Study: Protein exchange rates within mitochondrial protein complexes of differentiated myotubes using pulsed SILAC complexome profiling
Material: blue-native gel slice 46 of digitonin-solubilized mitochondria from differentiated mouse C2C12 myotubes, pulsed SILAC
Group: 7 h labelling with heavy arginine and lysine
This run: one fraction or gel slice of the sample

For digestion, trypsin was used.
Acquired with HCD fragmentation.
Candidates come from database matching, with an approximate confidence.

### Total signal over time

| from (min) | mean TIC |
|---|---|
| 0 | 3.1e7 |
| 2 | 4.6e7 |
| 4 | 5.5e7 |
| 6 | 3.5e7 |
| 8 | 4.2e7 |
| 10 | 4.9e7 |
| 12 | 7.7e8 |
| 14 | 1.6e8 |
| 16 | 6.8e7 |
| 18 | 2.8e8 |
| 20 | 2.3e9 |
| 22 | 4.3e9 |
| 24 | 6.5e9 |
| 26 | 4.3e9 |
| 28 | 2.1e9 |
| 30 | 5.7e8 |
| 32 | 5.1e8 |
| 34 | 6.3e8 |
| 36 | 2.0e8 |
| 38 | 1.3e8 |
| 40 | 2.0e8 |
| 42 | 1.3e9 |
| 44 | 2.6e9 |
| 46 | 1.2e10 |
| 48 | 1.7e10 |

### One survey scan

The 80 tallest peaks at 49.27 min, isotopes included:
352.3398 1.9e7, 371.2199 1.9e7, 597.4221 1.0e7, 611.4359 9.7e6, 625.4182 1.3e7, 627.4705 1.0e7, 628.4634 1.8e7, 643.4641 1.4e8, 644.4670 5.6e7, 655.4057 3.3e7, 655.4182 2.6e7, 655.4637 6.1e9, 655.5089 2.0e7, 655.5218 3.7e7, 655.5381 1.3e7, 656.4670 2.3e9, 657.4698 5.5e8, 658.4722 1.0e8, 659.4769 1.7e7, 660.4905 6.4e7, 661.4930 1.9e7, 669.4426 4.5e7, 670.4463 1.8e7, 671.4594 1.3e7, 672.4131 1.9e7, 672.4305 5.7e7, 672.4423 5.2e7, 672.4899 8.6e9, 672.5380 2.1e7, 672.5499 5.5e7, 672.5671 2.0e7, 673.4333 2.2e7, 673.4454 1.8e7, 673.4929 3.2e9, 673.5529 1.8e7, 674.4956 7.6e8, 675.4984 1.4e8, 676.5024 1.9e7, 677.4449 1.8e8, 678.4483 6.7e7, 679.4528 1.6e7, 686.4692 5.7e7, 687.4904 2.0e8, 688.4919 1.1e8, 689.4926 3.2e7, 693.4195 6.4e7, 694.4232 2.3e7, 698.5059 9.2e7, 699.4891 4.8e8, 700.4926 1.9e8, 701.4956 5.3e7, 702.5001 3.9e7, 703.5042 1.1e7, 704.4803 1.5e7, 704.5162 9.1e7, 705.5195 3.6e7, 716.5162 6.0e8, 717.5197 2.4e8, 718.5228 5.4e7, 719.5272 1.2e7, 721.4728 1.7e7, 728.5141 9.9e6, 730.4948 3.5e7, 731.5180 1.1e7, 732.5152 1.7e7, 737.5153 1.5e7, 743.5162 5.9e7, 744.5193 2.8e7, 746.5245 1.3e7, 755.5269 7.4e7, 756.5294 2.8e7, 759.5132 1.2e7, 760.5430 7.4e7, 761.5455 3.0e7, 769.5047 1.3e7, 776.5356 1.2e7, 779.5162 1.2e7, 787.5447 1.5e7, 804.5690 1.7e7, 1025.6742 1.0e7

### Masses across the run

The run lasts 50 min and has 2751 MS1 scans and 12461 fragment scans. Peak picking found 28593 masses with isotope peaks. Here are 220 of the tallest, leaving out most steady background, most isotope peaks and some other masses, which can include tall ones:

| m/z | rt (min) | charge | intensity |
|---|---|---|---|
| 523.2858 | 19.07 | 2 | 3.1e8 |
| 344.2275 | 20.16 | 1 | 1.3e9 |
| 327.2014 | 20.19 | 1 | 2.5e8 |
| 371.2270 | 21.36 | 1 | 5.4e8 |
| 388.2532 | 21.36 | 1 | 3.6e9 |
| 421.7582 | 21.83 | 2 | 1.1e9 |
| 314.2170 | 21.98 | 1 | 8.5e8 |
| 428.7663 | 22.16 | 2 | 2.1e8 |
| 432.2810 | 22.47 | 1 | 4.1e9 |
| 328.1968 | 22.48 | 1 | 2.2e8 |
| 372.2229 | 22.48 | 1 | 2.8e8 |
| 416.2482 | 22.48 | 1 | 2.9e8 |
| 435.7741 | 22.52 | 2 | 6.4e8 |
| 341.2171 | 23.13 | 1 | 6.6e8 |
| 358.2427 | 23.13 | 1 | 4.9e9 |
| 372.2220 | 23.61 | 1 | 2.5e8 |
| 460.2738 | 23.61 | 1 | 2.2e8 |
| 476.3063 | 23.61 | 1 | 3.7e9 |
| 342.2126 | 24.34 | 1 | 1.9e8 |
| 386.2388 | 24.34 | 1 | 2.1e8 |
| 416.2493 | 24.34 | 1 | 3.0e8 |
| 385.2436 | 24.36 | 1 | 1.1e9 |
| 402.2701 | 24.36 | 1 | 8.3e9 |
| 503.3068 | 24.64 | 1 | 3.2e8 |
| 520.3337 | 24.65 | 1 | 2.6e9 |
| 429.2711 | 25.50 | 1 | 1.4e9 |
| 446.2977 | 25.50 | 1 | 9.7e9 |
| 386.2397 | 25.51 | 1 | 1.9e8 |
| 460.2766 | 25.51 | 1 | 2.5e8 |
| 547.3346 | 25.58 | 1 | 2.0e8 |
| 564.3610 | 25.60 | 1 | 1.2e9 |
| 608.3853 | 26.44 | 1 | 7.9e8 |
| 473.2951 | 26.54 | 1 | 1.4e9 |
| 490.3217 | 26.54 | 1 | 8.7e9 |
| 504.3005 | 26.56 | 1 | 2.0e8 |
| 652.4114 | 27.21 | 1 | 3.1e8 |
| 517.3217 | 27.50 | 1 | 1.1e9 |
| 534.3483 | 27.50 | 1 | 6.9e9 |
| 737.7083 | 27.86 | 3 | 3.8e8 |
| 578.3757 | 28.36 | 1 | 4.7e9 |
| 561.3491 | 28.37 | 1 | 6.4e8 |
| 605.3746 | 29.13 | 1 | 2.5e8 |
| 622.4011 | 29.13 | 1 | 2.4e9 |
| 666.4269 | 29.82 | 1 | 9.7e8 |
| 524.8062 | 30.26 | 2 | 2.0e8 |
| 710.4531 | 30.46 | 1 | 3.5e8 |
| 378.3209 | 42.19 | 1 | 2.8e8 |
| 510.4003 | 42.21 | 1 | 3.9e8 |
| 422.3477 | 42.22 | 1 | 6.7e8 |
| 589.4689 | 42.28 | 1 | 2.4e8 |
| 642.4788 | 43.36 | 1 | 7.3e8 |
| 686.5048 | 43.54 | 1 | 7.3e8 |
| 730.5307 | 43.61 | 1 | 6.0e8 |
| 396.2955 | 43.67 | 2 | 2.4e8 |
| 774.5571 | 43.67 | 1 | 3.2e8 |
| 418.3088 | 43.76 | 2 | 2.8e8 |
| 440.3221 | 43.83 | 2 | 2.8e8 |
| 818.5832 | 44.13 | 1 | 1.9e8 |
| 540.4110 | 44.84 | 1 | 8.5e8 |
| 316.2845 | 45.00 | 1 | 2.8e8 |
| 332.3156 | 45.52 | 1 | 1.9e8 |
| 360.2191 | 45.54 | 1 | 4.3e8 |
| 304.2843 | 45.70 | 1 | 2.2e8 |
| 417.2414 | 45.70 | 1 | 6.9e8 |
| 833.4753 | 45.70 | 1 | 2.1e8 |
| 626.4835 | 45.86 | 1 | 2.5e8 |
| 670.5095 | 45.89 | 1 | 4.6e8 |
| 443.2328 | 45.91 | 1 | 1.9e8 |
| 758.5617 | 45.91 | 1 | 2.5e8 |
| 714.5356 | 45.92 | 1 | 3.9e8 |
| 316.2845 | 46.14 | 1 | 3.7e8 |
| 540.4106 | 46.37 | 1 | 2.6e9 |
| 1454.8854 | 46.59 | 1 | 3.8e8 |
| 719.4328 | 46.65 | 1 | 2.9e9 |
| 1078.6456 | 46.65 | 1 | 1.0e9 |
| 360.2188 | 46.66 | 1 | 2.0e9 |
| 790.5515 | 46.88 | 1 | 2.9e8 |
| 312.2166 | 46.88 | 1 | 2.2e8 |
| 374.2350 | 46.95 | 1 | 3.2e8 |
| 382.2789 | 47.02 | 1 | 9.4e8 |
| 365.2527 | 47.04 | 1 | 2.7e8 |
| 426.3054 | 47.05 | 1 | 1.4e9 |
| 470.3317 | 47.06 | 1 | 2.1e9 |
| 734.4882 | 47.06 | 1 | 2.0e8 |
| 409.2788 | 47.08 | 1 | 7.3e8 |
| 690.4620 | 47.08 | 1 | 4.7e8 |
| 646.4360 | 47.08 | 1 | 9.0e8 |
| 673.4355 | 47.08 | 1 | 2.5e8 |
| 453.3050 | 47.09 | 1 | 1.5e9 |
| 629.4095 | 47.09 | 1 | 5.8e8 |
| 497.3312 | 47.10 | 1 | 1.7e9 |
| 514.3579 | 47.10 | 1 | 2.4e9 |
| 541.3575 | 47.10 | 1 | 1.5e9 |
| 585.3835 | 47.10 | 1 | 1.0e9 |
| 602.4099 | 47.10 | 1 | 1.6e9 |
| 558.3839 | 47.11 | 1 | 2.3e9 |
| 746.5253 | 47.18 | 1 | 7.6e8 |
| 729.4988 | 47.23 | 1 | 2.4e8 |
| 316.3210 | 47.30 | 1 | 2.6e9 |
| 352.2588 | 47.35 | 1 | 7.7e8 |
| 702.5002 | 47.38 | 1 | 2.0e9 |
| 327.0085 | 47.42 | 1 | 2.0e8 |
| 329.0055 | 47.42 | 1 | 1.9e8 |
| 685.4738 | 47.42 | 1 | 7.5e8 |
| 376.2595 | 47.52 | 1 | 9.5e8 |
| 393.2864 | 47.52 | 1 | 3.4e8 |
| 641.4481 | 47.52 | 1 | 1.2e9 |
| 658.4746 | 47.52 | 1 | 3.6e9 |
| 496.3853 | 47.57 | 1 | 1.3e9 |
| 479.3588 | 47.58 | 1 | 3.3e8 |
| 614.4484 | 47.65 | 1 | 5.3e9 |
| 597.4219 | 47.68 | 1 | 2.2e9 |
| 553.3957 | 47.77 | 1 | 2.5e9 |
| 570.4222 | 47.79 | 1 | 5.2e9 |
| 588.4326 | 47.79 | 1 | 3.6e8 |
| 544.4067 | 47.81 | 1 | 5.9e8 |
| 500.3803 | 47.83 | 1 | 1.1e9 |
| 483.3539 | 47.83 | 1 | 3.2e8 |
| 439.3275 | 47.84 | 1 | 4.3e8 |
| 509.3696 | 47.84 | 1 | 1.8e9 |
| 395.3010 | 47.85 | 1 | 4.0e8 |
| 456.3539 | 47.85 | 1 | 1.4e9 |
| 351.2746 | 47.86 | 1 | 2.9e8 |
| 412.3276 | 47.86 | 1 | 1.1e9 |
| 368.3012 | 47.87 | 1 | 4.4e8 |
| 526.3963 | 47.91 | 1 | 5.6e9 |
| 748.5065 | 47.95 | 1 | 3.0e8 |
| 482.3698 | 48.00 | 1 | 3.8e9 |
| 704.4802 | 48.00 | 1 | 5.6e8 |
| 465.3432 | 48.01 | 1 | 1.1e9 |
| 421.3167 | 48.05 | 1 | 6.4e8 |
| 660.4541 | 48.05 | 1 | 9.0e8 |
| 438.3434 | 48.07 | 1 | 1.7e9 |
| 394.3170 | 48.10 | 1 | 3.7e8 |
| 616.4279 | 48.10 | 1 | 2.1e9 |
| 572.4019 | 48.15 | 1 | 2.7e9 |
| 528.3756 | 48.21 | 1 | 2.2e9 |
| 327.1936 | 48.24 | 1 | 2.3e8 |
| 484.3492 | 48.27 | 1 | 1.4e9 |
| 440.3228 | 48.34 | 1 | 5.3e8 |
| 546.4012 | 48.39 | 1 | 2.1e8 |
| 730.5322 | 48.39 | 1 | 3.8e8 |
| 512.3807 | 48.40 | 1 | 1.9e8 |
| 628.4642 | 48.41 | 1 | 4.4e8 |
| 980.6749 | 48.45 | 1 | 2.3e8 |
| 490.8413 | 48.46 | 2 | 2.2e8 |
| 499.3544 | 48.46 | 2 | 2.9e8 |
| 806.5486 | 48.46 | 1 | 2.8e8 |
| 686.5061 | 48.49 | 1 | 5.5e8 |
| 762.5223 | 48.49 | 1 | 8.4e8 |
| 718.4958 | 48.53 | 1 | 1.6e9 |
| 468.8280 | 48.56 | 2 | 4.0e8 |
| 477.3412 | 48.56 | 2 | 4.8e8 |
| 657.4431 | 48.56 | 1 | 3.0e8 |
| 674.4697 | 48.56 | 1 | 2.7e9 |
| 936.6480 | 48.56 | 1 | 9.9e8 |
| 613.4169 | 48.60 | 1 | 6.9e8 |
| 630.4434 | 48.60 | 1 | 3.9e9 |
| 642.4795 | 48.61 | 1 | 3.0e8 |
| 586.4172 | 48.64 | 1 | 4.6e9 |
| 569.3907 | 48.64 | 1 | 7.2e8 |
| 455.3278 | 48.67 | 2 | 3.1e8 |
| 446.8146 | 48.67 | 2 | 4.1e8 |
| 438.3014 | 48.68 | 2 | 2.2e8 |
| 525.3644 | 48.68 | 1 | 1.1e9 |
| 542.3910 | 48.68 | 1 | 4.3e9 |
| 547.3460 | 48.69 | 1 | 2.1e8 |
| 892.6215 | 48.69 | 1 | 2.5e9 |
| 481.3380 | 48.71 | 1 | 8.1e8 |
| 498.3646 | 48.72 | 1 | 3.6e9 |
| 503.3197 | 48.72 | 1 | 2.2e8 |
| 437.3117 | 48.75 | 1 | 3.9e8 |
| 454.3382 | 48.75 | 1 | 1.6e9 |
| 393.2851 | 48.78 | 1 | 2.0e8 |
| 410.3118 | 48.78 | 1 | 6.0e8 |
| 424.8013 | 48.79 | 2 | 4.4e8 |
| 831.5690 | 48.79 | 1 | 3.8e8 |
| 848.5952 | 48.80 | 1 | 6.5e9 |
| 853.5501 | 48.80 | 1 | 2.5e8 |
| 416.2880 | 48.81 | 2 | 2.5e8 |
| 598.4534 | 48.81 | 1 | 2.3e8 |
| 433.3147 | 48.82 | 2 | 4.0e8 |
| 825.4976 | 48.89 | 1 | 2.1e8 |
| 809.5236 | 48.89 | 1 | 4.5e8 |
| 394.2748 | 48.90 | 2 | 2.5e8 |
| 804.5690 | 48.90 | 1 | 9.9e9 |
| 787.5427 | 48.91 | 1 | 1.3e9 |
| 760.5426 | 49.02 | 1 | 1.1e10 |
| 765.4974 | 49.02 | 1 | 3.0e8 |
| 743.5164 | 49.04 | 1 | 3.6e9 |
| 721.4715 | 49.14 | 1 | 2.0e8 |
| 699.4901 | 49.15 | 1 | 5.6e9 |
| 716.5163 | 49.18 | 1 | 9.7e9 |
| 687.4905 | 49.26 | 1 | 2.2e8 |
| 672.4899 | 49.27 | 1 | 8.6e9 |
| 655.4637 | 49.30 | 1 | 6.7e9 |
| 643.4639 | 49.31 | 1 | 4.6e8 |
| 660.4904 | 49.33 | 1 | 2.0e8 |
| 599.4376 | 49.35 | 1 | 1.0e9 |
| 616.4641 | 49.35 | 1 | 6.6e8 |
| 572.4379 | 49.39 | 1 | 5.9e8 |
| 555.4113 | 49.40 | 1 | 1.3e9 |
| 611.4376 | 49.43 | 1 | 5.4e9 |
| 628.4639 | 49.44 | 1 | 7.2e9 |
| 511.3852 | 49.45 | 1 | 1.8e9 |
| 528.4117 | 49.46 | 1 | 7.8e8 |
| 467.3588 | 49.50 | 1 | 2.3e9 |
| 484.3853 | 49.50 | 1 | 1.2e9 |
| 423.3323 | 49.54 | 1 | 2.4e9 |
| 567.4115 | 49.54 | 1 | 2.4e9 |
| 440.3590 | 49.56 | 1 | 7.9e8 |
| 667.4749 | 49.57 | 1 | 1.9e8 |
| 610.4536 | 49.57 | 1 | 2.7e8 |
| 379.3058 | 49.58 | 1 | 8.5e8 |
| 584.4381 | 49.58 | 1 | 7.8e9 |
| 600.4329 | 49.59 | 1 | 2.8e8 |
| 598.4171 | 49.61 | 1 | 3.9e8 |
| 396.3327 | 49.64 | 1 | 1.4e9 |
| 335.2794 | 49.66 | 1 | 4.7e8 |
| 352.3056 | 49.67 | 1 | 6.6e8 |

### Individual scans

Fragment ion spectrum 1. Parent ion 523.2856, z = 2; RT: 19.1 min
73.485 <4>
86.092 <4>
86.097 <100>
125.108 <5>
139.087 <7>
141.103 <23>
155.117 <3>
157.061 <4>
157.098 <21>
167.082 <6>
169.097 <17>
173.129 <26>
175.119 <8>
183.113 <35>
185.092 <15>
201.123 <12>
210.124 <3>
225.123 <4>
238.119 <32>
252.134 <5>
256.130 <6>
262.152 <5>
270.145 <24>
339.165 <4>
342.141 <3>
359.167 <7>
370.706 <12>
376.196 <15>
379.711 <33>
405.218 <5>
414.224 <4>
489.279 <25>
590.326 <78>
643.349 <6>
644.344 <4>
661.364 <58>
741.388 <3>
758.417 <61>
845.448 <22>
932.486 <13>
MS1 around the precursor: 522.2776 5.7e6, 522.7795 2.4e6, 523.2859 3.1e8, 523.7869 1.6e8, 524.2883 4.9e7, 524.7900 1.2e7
Rank 1: LSSPATLNSR
Probability correct: 99%
Protein: Trypsin (P00761, Sus scrofa), a common contaminant
Labelled peaks:
imm L/I 86.097
int(PA-CO) 141.103
int(SP-CO) 157.098
int(SP-H2O) 167.082
int(PA) 169.097
a2 173.129
y1 175.119
b2-H2O 183.113
int(SP) 185.092
b2 201.123
int(SPA-H2O) 238.119
int(SPA) 256.130
y2 262.152
b3-H2O 270.145
y3-NH3 359.167
y7-H2O(2+) 370.706
y3 376.196
y7(2+) 379.711
y8-H2O(2+) 414.224
y4 489.279
y5 590.326
y6-H2O 643.349
y6 661.364
y7-NH3 741.388
y7 758.417
y8 845.448
y9 932.486

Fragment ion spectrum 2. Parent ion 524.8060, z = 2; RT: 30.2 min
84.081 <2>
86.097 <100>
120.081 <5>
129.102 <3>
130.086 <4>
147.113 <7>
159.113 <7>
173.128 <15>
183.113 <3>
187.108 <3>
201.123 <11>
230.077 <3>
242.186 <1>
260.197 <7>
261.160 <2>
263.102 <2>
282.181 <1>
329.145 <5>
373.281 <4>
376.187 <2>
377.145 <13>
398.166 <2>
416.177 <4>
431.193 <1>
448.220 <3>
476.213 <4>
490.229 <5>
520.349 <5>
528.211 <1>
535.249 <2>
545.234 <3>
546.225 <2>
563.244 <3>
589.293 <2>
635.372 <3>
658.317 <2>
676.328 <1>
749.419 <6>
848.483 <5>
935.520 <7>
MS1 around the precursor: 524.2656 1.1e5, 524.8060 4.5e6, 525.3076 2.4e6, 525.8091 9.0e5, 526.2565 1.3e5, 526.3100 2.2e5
Rank 1: ISVNDFIIK
Probability correct: 99%
Protein: Dihydrolipoyllysine-residue acetyltransferase component of pyruvate dehydrogenase complex, mitochondrial (Dlat, Q8BMF4)
Labelled peaks:
imm K-NH3 84.081
imm L/I 86.097
imm F 120.081
y1-H2O 129.102
y1-NH3 130.086
y1 147.113
int(SV-CO) 159.113
a2 173.128
b2-H2O 183.113
int(SV) 187.108
b2 201.123
int(ND) 230.077
y2-H2O 242.186
y2 260.197
int(FI) 261.160
int(DF) 263.102
b3-H2O 282.181
int(VND) 329.145
y3 373.281
int(DFI) 376.187
int(NDF) 377.145
int(SVND) 416.177
int(VNDF) 476.213
int(NDFI) 490.229
y4 520.349
y5 635.372
b6-H2O 658.317
b6 676.328
y6 749.419
y7 848.483
y8 935.520

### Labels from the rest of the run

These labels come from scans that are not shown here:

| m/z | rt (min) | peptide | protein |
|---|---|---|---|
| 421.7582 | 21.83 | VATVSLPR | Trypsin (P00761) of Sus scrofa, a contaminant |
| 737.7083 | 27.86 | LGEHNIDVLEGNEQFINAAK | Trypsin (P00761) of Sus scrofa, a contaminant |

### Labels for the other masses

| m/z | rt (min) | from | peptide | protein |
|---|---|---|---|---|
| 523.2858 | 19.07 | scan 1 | LSSPATLNSR | Trypsin (P00761) of Sus scrofa, a contaminant |
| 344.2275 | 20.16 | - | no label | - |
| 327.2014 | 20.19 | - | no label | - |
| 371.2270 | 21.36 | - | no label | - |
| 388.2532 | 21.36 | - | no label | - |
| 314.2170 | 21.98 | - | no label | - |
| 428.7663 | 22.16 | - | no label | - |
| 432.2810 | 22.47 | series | likely an ethoxylated polymer, in a series with steps of C2H4O | - |
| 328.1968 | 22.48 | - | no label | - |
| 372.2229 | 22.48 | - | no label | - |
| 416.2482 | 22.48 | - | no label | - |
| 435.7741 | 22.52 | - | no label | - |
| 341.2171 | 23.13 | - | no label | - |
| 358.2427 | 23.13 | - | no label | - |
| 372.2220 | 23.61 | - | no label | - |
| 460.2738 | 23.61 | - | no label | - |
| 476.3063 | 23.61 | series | likely an ethoxylated polymer, in a series with steps of C2H4O | - |
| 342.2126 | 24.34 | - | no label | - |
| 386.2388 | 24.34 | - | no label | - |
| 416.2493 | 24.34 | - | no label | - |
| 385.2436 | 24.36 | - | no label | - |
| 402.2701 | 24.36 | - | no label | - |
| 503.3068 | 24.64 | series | likely an ethoxylated polymer, in a series with steps of C2H4O | - |
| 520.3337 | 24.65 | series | likely an ethoxylated polymer, in a series with steps of C2H4O | - |
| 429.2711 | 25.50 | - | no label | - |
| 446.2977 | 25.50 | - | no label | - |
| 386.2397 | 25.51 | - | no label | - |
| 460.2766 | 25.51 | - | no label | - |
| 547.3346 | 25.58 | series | likely an ethoxylated polymer, in a series with steps of C2H4O | - |
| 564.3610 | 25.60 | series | likely an ethoxylated polymer, in a series with steps of C2H4O | - |
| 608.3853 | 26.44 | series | likely an ethoxylated polymer, in a series with steps of C2H4O | - |
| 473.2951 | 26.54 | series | likely an ethoxylated polymer, in a series with steps of C2H4O | - |
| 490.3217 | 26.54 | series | likely an ethoxylated polymer, in a series with steps of C2H4O | - |
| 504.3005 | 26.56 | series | likely an ethoxylated polymer, in a series with steps of C2H4O | - |
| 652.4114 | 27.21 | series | likely an ethoxylated polymer, in a series with steps of C2H4O | - |
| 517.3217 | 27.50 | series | likely an ethoxylated polymer, in a series with steps of C2H4O | - |
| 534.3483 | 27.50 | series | likely an ethoxylated polymer, in a series with steps of C2H4O | - |
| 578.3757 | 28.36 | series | likely an ethoxylated polymer, in a series with steps of C2H4O | - |
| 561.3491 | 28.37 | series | likely an ethoxylated polymer, in a series with steps of C2H4O | - |
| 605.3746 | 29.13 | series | likely an ethoxylated polymer, in a series with steps of C2H4O | - |
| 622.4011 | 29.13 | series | likely an ethoxylated polymer, in a series with steps of C2H4O | - |
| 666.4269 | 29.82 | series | likely an ethoxylated polymer, in a series with steps of C2H4O | - |
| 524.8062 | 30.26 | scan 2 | ISVNDFIIK | Dlat |
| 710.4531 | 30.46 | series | likely an ethoxylated polymer, in a series with steps of C2H4O | - |
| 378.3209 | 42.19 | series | likely an ethoxylated polymer, in a series with steps of C2H4O | - |
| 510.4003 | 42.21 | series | likely an ethoxylated polymer, in a series with steps of C2H4O | - |
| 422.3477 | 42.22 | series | likely an ethoxylated polymer, in a series with steps of C2H4O | - |
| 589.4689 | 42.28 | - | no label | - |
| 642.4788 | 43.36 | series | likely an ethoxylated polymer, in a series with steps of C2H4O | - |
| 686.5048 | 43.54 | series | likely an ethoxylated polymer, in a series with steps of C2H4O | - |
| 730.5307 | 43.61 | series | likely an ethoxylated polymer, in a series with steps of C2H4O | - |
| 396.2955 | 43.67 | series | likely an ethoxylated polymer, in a series with steps of C2H4O | - |
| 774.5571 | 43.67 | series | likely an ethoxylated polymer, in a series with steps of C2H4O | - |
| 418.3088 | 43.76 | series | likely an ethoxylated polymer, in a series with steps of C2H4O | - |
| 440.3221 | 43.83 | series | likely an ethoxylated polymer, in a series with steps of C2H4O | - |
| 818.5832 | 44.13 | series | likely an ethoxylated polymer, in a series with steps of C2H4O | - |
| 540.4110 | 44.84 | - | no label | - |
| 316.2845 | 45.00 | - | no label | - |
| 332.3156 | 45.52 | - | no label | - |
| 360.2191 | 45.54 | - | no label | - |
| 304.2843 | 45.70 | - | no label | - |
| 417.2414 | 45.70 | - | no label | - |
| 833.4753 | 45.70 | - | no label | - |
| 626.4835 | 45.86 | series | likely an ethoxylated polymer, in a series with steps of C2H4O | - |
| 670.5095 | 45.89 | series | likely an ethoxylated polymer, in a series with steps of C2H4O | - |
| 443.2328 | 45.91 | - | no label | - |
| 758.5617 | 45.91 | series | likely an ethoxylated polymer, in a series with steps of C2H4O | - |
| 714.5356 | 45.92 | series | likely an ethoxylated polymer, in a series with steps of C2H4O | - |
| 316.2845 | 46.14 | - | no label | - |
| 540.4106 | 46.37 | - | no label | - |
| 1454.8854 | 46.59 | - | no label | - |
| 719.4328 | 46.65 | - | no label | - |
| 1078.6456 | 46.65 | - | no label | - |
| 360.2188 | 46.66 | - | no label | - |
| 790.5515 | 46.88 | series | likely an ethoxylated polymer, in a series with steps of C2H4O | - |
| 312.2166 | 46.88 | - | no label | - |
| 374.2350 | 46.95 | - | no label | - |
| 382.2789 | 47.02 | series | likely an ethoxylated polymer, in a series with steps of C2H4O | - |
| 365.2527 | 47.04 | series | likely an ethoxylated polymer, in a series with steps of C2H4O | - |
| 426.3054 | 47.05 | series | likely an ethoxylated polymer, in a series with steps of C2H4O | - |
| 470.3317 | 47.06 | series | likely an ethoxylated polymer, in a series with steps of C2H4O | - |
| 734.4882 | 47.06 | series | likely an ethoxylated polymer, in a series with steps of C2H4O | - |
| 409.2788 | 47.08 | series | likely an ethoxylated polymer, in a series with steps of C2H4O | - |
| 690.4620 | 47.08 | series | likely an ethoxylated polymer, in a series with steps of C2H4O | - |
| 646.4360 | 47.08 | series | likely an ethoxylated polymer, in a series with steps of C2H4O | - |
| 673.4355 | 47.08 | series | likely an ethoxylated polymer, in a series with steps of C2H4O | - |
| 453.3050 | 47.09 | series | likely an ethoxylated polymer, in a series with steps of C2H4O | - |
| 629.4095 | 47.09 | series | likely an ethoxylated polymer, in a series with steps of C2H4O | - |
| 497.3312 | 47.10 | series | likely an ethoxylated polymer, in a series with steps of C2H4O | - |
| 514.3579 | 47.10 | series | likely an ethoxylated polymer, in a series with steps of C2H4O | - |
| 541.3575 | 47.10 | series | likely an ethoxylated polymer, in a series with steps of C2H4O | - |
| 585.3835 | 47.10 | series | likely an ethoxylated polymer, in a series with steps of C2H4O | - |
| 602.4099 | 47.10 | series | likely an ethoxylated polymer, in a series with steps of C2H4O | - |
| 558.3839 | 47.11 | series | likely an ethoxylated polymer, in a series with steps of C2H4O | - |
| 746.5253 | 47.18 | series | likely an ethoxylated polymer, in a series with steps of C2H4O | - |
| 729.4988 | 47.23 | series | likely an ethoxylated polymer, in a series with steps of C2H4O | - |
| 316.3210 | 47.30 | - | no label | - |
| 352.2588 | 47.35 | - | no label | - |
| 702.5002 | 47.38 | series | likely an ethoxylated polymer, in a series with steps of C2H4O | - |
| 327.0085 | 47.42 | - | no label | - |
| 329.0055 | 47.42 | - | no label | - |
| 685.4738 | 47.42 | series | likely an ethoxylated polymer, in a series with steps of C2H4O | - |
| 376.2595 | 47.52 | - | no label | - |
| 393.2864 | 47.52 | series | likely an ethoxylated polymer, in a series with steps of C2H4O | - |
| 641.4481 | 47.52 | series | likely an ethoxylated polymer, in a series with steps of C2H4O | - |
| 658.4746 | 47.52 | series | likely an ethoxylated polymer, in a series with steps of C2H4O | - |
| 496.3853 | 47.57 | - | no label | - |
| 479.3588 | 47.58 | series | likely an ethoxylated polymer, in a series with steps of C2H4O | - |
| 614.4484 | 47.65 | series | likely an ethoxylated polymer, in a series with steps of C2H4O | - |
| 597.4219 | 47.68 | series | likely an ethoxylated polymer, in a series with steps of C2H4O | - |
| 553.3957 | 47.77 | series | likely an ethoxylated polymer, in a series with steps of C2H4O | - |
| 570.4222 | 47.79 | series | likely an ethoxylated polymer, in a series with steps of C2H4O | - |
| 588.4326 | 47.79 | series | likely an ethoxylated polymer, in a series with steps of C2H4O | - |
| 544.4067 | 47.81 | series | likely an ethoxylated polymer, in a series with steps of C2H4O | - |
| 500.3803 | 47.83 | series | likely an ethoxylated polymer, in a series with steps of C2H4O | - |
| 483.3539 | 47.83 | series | likely an ethoxylated polymer, in a series with steps of C2H4O | - |
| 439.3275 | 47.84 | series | likely an ethoxylated polymer, in a series with steps of C2H4O | - |
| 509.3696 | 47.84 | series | likely an ethoxylated polymer, in a series with steps of C2H4O | - |
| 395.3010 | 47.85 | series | likely an ethoxylated polymer, in a series with steps of C2H4O | - |
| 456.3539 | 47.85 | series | likely an ethoxylated polymer, in a series with steps of C2H4O | - |
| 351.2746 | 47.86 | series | likely an ethoxylated polymer, in a series with steps of C2H4O | - |
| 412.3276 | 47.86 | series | likely an ethoxylated polymer, in a series with steps of C2H4O | - |
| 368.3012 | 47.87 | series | likely an ethoxylated polymer, in a series with steps of C2H4O | - |
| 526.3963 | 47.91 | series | likely an ethoxylated polymer, in a series with steps of C2H4O | - |
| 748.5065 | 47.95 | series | likely an ethoxylated polymer, in a series with steps of C2H4O | - |
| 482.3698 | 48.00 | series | likely an ethoxylated polymer, in a series with steps of C2H4O | - |
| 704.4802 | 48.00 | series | likely an ethoxylated polymer, in a series with steps of C2H4O | - |
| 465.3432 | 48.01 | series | likely an ethoxylated polymer, in a series with steps of C2H4O | - |
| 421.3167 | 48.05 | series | likely an ethoxylated polymer, in a series with steps of C2H4O | - |
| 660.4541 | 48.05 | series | likely an ethoxylated polymer, in a series with steps of C2H4O | - |
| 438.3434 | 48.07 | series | likely an ethoxylated polymer, in a series with steps of C2H4O | - |
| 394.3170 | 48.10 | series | likely an ethoxylated polymer, in a series with steps of C2H4O | - |
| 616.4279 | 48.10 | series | likely an ethoxylated polymer, in a series with steps of C2H4O | - |
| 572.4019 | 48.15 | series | likely an ethoxylated polymer, in a series with steps of C2H4O | - |
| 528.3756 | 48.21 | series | likely an ethoxylated polymer, in a series with steps of C2H4O | - |
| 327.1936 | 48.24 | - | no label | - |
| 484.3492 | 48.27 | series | likely an ethoxylated polymer, in a series with steps of C2H4O | - |
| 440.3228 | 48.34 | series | likely an ethoxylated polymer, in a series with steps of C2H4O | - |
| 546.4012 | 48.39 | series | likely an ethoxylated polymer, in a series with steps of C2H4O | - |
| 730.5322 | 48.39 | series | likely an ethoxylated polymer, in a series with steps of C2H4O | - |
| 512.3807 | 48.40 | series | likely an ethoxylated polymer, in a series with steps of C2H4O | - |
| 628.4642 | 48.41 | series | likely an ethoxylated polymer, in a series with steps of C2H4O | - |
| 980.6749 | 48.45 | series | likely an ethoxylated polymer, in a series with steps of C2H4O | - |
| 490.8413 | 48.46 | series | likely an ethoxylated polymer, in a series with steps of C2H4O | - |
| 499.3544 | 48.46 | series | likely an ethoxylated polymer, in a series with steps of C2H4O | - |
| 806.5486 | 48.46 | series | likely an ethoxylated polymer, in a series with steps of C2H4O | - |
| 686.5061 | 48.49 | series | likely an ethoxylated polymer, in a series with steps of C2H4O | - |
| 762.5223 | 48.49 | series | likely an ethoxylated polymer, in a series with steps of C2H4O | - |
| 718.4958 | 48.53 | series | likely an ethoxylated polymer, in a series with steps of C2H4O | - |
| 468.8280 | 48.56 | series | likely an ethoxylated polymer, in a series with steps of C2H4O | - |
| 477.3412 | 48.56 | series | likely an ethoxylated polymer, in a series with steps of C2H4O | - |
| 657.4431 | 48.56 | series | likely an ethoxylated polymer, in a series with steps of C2H4O | - |
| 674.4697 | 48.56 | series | likely an ethoxylated polymer, in a series with steps of C2H4O | - |
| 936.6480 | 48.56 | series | likely an ethoxylated polymer, in a series with steps of C2H4O | - |
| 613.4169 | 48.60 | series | likely an ethoxylated polymer, in a series with steps of C2H4O | - |
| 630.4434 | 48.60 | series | likely an ethoxylated polymer, in a series with steps of C2H4O | - |
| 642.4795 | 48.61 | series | likely an ethoxylated polymer, in a series with steps of C2H4O | - |
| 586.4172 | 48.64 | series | likely an ethoxylated polymer, in a series with steps of C2H4O | - |
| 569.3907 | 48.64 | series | likely an ethoxylated polymer, in a series with steps of C2H4O | - |
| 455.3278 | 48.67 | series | likely an ethoxylated polymer, in a series with steps of C2H4O | - |
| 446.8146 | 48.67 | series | likely an ethoxylated polymer, in a series with steps of C2H4O | - |
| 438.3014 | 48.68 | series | likely an ethoxylated polymer, in a series with steps of C2H4O | - |
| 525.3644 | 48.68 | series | likely an ethoxylated polymer, in a series with steps of C2H4O | - |
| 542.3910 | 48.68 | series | likely an ethoxylated polymer, in a series with steps of C2H4O | - |
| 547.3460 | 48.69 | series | likely an ethoxylated polymer, in a series with steps of C2H4O | - |
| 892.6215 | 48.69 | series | likely an ethoxylated polymer, in a series with steps of C2H4O | - |
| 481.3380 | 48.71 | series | likely an ethoxylated polymer, in a series with steps of C2H4O | - |
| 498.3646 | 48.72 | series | likely an ethoxylated polymer, in a series with steps of C2H4O | - |
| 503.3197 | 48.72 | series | likely an ethoxylated polymer, in a series with steps of C2H4O | - |
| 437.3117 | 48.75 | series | likely an ethoxylated polymer, in a series with steps of C2H4O | - |
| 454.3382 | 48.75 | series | likely an ethoxylated polymer, in a series with steps of C2H4O | - |
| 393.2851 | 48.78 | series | likely an ethoxylated polymer, in a series with steps of C2H4O | - |
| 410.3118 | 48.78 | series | likely an ethoxylated polymer, in a series with steps of C2H4O | - |
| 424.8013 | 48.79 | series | likely an ethoxylated polymer, in a series with steps of C2H4O | - |
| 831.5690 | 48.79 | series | likely an ethoxylated polymer, in a series with steps of C2H4O | - |
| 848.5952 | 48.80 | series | likely an ethoxylated polymer, in a series with steps of C2H4O | - |
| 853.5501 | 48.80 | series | likely an ethoxylated polymer, in a series with steps of C2H4O | - |
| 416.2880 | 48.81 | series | likely an ethoxylated polymer, in a series with steps of C2H4O | - |
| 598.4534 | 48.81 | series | likely an ethoxylated polymer, in a series with steps of C2H4O | - |
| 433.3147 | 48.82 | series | likely an ethoxylated polymer, in a series with steps of C2H4O | - |
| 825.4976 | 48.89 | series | likely an ethoxylated polymer, in a series with steps of C2H4O | - |
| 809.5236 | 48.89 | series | likely an ethoxylated polymer, in a series with steps of C2H4O | - |
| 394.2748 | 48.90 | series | likely an ethoxylated polymer, in a series with steps of C2H4O | - |
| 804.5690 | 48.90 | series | likely an ethoxylated polymer, in a series with steps of C2H4O | - |
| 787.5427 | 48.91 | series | likely an ethoxylated polymer, in a series with steps of C2H4O | - |
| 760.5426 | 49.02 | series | likely an ethoxylated polymer, in a series with steps of C2H4O | - |
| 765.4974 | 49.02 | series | likely an ethoxylated polymer, in a series with steps of C2H4O | - |
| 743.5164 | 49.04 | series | likely an ethoxylated polymer, in a series with steps of C2H4O | - |
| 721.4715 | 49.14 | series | likely an ethoxylated polymer, in a series with steps of C2H4O | - |
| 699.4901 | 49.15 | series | likely an ethoxylated polymer, in a series with steps of C2H4O | - |
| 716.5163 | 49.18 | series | likely an ethoxylated polymer, in a series with steps of C2H4O | - |
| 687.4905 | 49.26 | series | likely an ethoxylated polymer, in a series with steps of C2H4O | - |
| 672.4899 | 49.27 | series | likely an ethoxylated polymer, in a series with steps of C2H4O | - |
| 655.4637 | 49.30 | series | likely an ethoxylated polymer, in a series with steps of C2H4O | - |
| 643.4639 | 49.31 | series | likely an ethoxylated polymer, in a series with steps of C2H4O | - |
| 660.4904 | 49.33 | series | likely an ethoxylated polymer, in a series with steps of C2H4O | - |
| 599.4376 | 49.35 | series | likely an ethoxylated polymer, in a series with steps of C2H4O | - |
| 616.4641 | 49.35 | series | likely an ethoxylated polymer, in a series with steps of C2H4O | - |
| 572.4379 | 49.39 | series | likely an ethoxylated polymer, in a series with steps of C2H4O | - |
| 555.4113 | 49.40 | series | likely an ethoxylated polymer, in a series with steps of C2H4O | - |
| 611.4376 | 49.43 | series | likely an ethoxylated polymer, in a series with steps of C2H4O | - |
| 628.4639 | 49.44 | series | likely an ethoxylated polymer, in a series with steps of C2H4O | - |
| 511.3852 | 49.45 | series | likely an ethoxylated polymer, in a series with steps of C2H4O | - |
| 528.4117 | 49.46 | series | likely an ethoxylated polymer, in a series with steps of C2H4O | - |
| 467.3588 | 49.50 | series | likely an ethoxylated polymer, in a series with steps of C2H4O | - |
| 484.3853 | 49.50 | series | likely an ethoxylated polymer, in a series with steps of C2H4O | - |
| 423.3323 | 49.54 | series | likely an ethoxylated polymer, in a series with steps of C2H4O | - |
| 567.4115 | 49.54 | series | likely an ethoxylated polymer, in a series with steps of C2H4O | - |
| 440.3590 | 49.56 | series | likely an ethoxylated polymer, in a series with steps of C2H4O | - |
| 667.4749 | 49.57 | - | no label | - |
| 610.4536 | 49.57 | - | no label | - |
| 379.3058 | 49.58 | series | likely an ethoxylated polymer, in a series with steps of C2H4O | - |
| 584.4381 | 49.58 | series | likely an ethoxylated polymer, in a series with steps of C2H4O | - |
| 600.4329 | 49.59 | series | likely an ethoxylated polymer, in a series with steps of C2H4O | - |
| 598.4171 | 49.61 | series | likely an ethoxylated polymer, in a series with steps of C2H4O | - |
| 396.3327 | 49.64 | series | likely an ethoxylated polymer, in a series with steps of C2H4O | - |
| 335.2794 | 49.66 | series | likely an ethoxylated polymer, in a series with steps of C2H4O | - |
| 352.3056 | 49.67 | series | likely an ethoxylated polymer, in a series with steps of C2H4O | - |

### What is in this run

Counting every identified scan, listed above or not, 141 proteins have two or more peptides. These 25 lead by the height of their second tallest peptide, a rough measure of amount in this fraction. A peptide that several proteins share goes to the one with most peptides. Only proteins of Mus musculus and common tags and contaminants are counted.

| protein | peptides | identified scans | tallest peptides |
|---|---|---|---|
| Trypsin (P00761, Sus scrofa), a common contaminant | 9 | 33 | 1.1e9 3.8e8 3.1e8 |
| Dihydrolipoyllysine-residue acetyltransferase component of pyruvate dehydrogenase complex, mitochondrial (Dlat, Q8BMF4) | 35 | 119 | 4.7e8 2.0e8 1.7e8 |
| Keratin, type II cytoskeletal 1 (KRT1, P04264, Homo sapiens), a common contaminant | 39 | 99 | 1.5e8 1.4e8 1.2e8 |
| Aspartate aminotransferase, mitochondrial (Got2, P05202) | 36 | 81 | 1.0e8 9.5e7 9.5e7 |
| Keratin, type I cytoskeletal 10 (KRT10, P13645, Homo sapiens), a common contaminant | 38 | 81 | 9.7e7 7.0e7 6.2e7 |
| Pyruvate dehydrogenase E1 component subunit beta, mitochondrial (Pdhb, Q9D051) | 21 | 40 | 7.4e7 5.3e7 4.4e7 |
| Major vault protein (Mvp, Q9EQK5) | 45 | 111 | 5.3e7 4.7e7 4.0e7 |
| Pyruvate dehydrogenase E1 component subunit alpha, somatic form, mitochondrial (Pdha1, P35486) | 23 | 40 | 8.5e7 4.6e7 3.3e7 |
| Keratin, type I cytoskeletal 9 (KRT9, P35527, Homo sapiens), a common contaminant | 30 | 64 | 7.3e7 4.3e7 3.7e7 |
| Keratin, type II cytoskeletal 2 epidermal (KRT2, P35908, Homo sapiens), a common contaminant | 31 | 53 | 4.3e7 4.2e7 3.4e7 |
| Annexin A2 (Anxa2, P07356) | 22 | 51 | 3.2e7 2.9e7 2.0e7 |
| Pyruvate dehydrogenase protein X component, mitochondrial (Pdhx, Q8BKZ9) | 13 | 28 | 3.1e7 2.7e7 2.3e7 |
| MICOS complex subunit Mic60 (Immt, Q8CAQ8) | 30 | 55 | 2.7e7 2.6e7 1.9e7 |
| Delta-1-pyrroline-5-carboxylate dehydrogenase, mitochondrial (Aldh4a1, Q8CHT0) | 18 | 39 | 2.4e7 2.4e7 1.5e7 |
| Superoxide dismutase [Mn], mitochondrial (Sod2, P09671) | 7 | 15 | 2.9e7 1.8e7 1.6e7 |
| Plectin (Plec, Q9QXS1) | 204 | 308 | 1.6e7 1.4e7 1.2e7 |
| Sorting and assembly machinery component 50 homolog (Samm50, Q8BGH2) | 19 | 27 | 1.3e7 1.3e7 1.2e7 |
| Keratin, type I cytoskeletal 16 (KRT16, P08779, Homo sapiens), a common contaminant | 16 | 21 | 1.6e7 9.4e6 7.6e6 |
| Caspase recruitment domain-containing protein 19 (Card19, Q9D1I2) | 8 | 13 | 9.2e6 8.5e6 8.0e6 |
| MICOS complex subunit Mic19 (Chchd3, Q9CRB9) | 12 | 17 | 1.7e7 7.2e6 4.5e6 |
| MICOS complex subunit MIC13 (Micos13, Q8R404) | 4 | 7 | 9.5e6 5.8e6 1.3e6 |
| Glutamine amidotransferase-like class 1 domain-containing protein 3, mitochondrial (Gatd3, Q9D172) | 6 | 7 | 6.7e6 5.5e6 3.5e6 |
| Keratin, type II cytoskeletal 6A (KRT6A, P02538, Homo sapiens), a common contaminant | 12 | 15 | 6.2e6 5.4e6 4.0e6 |
| ATP synthase F(1) complex subunit alpha, mitochondrial (Atp5f1a, Q03265) | 19 | 23 | 7.1e6 5.3e6 5.1e6 |
| Actin, cytoplasmic 2 (Actg1, P63260) (or a close relative) | 10 | 13 | 5.8e6 5.3e6 3.1e6 |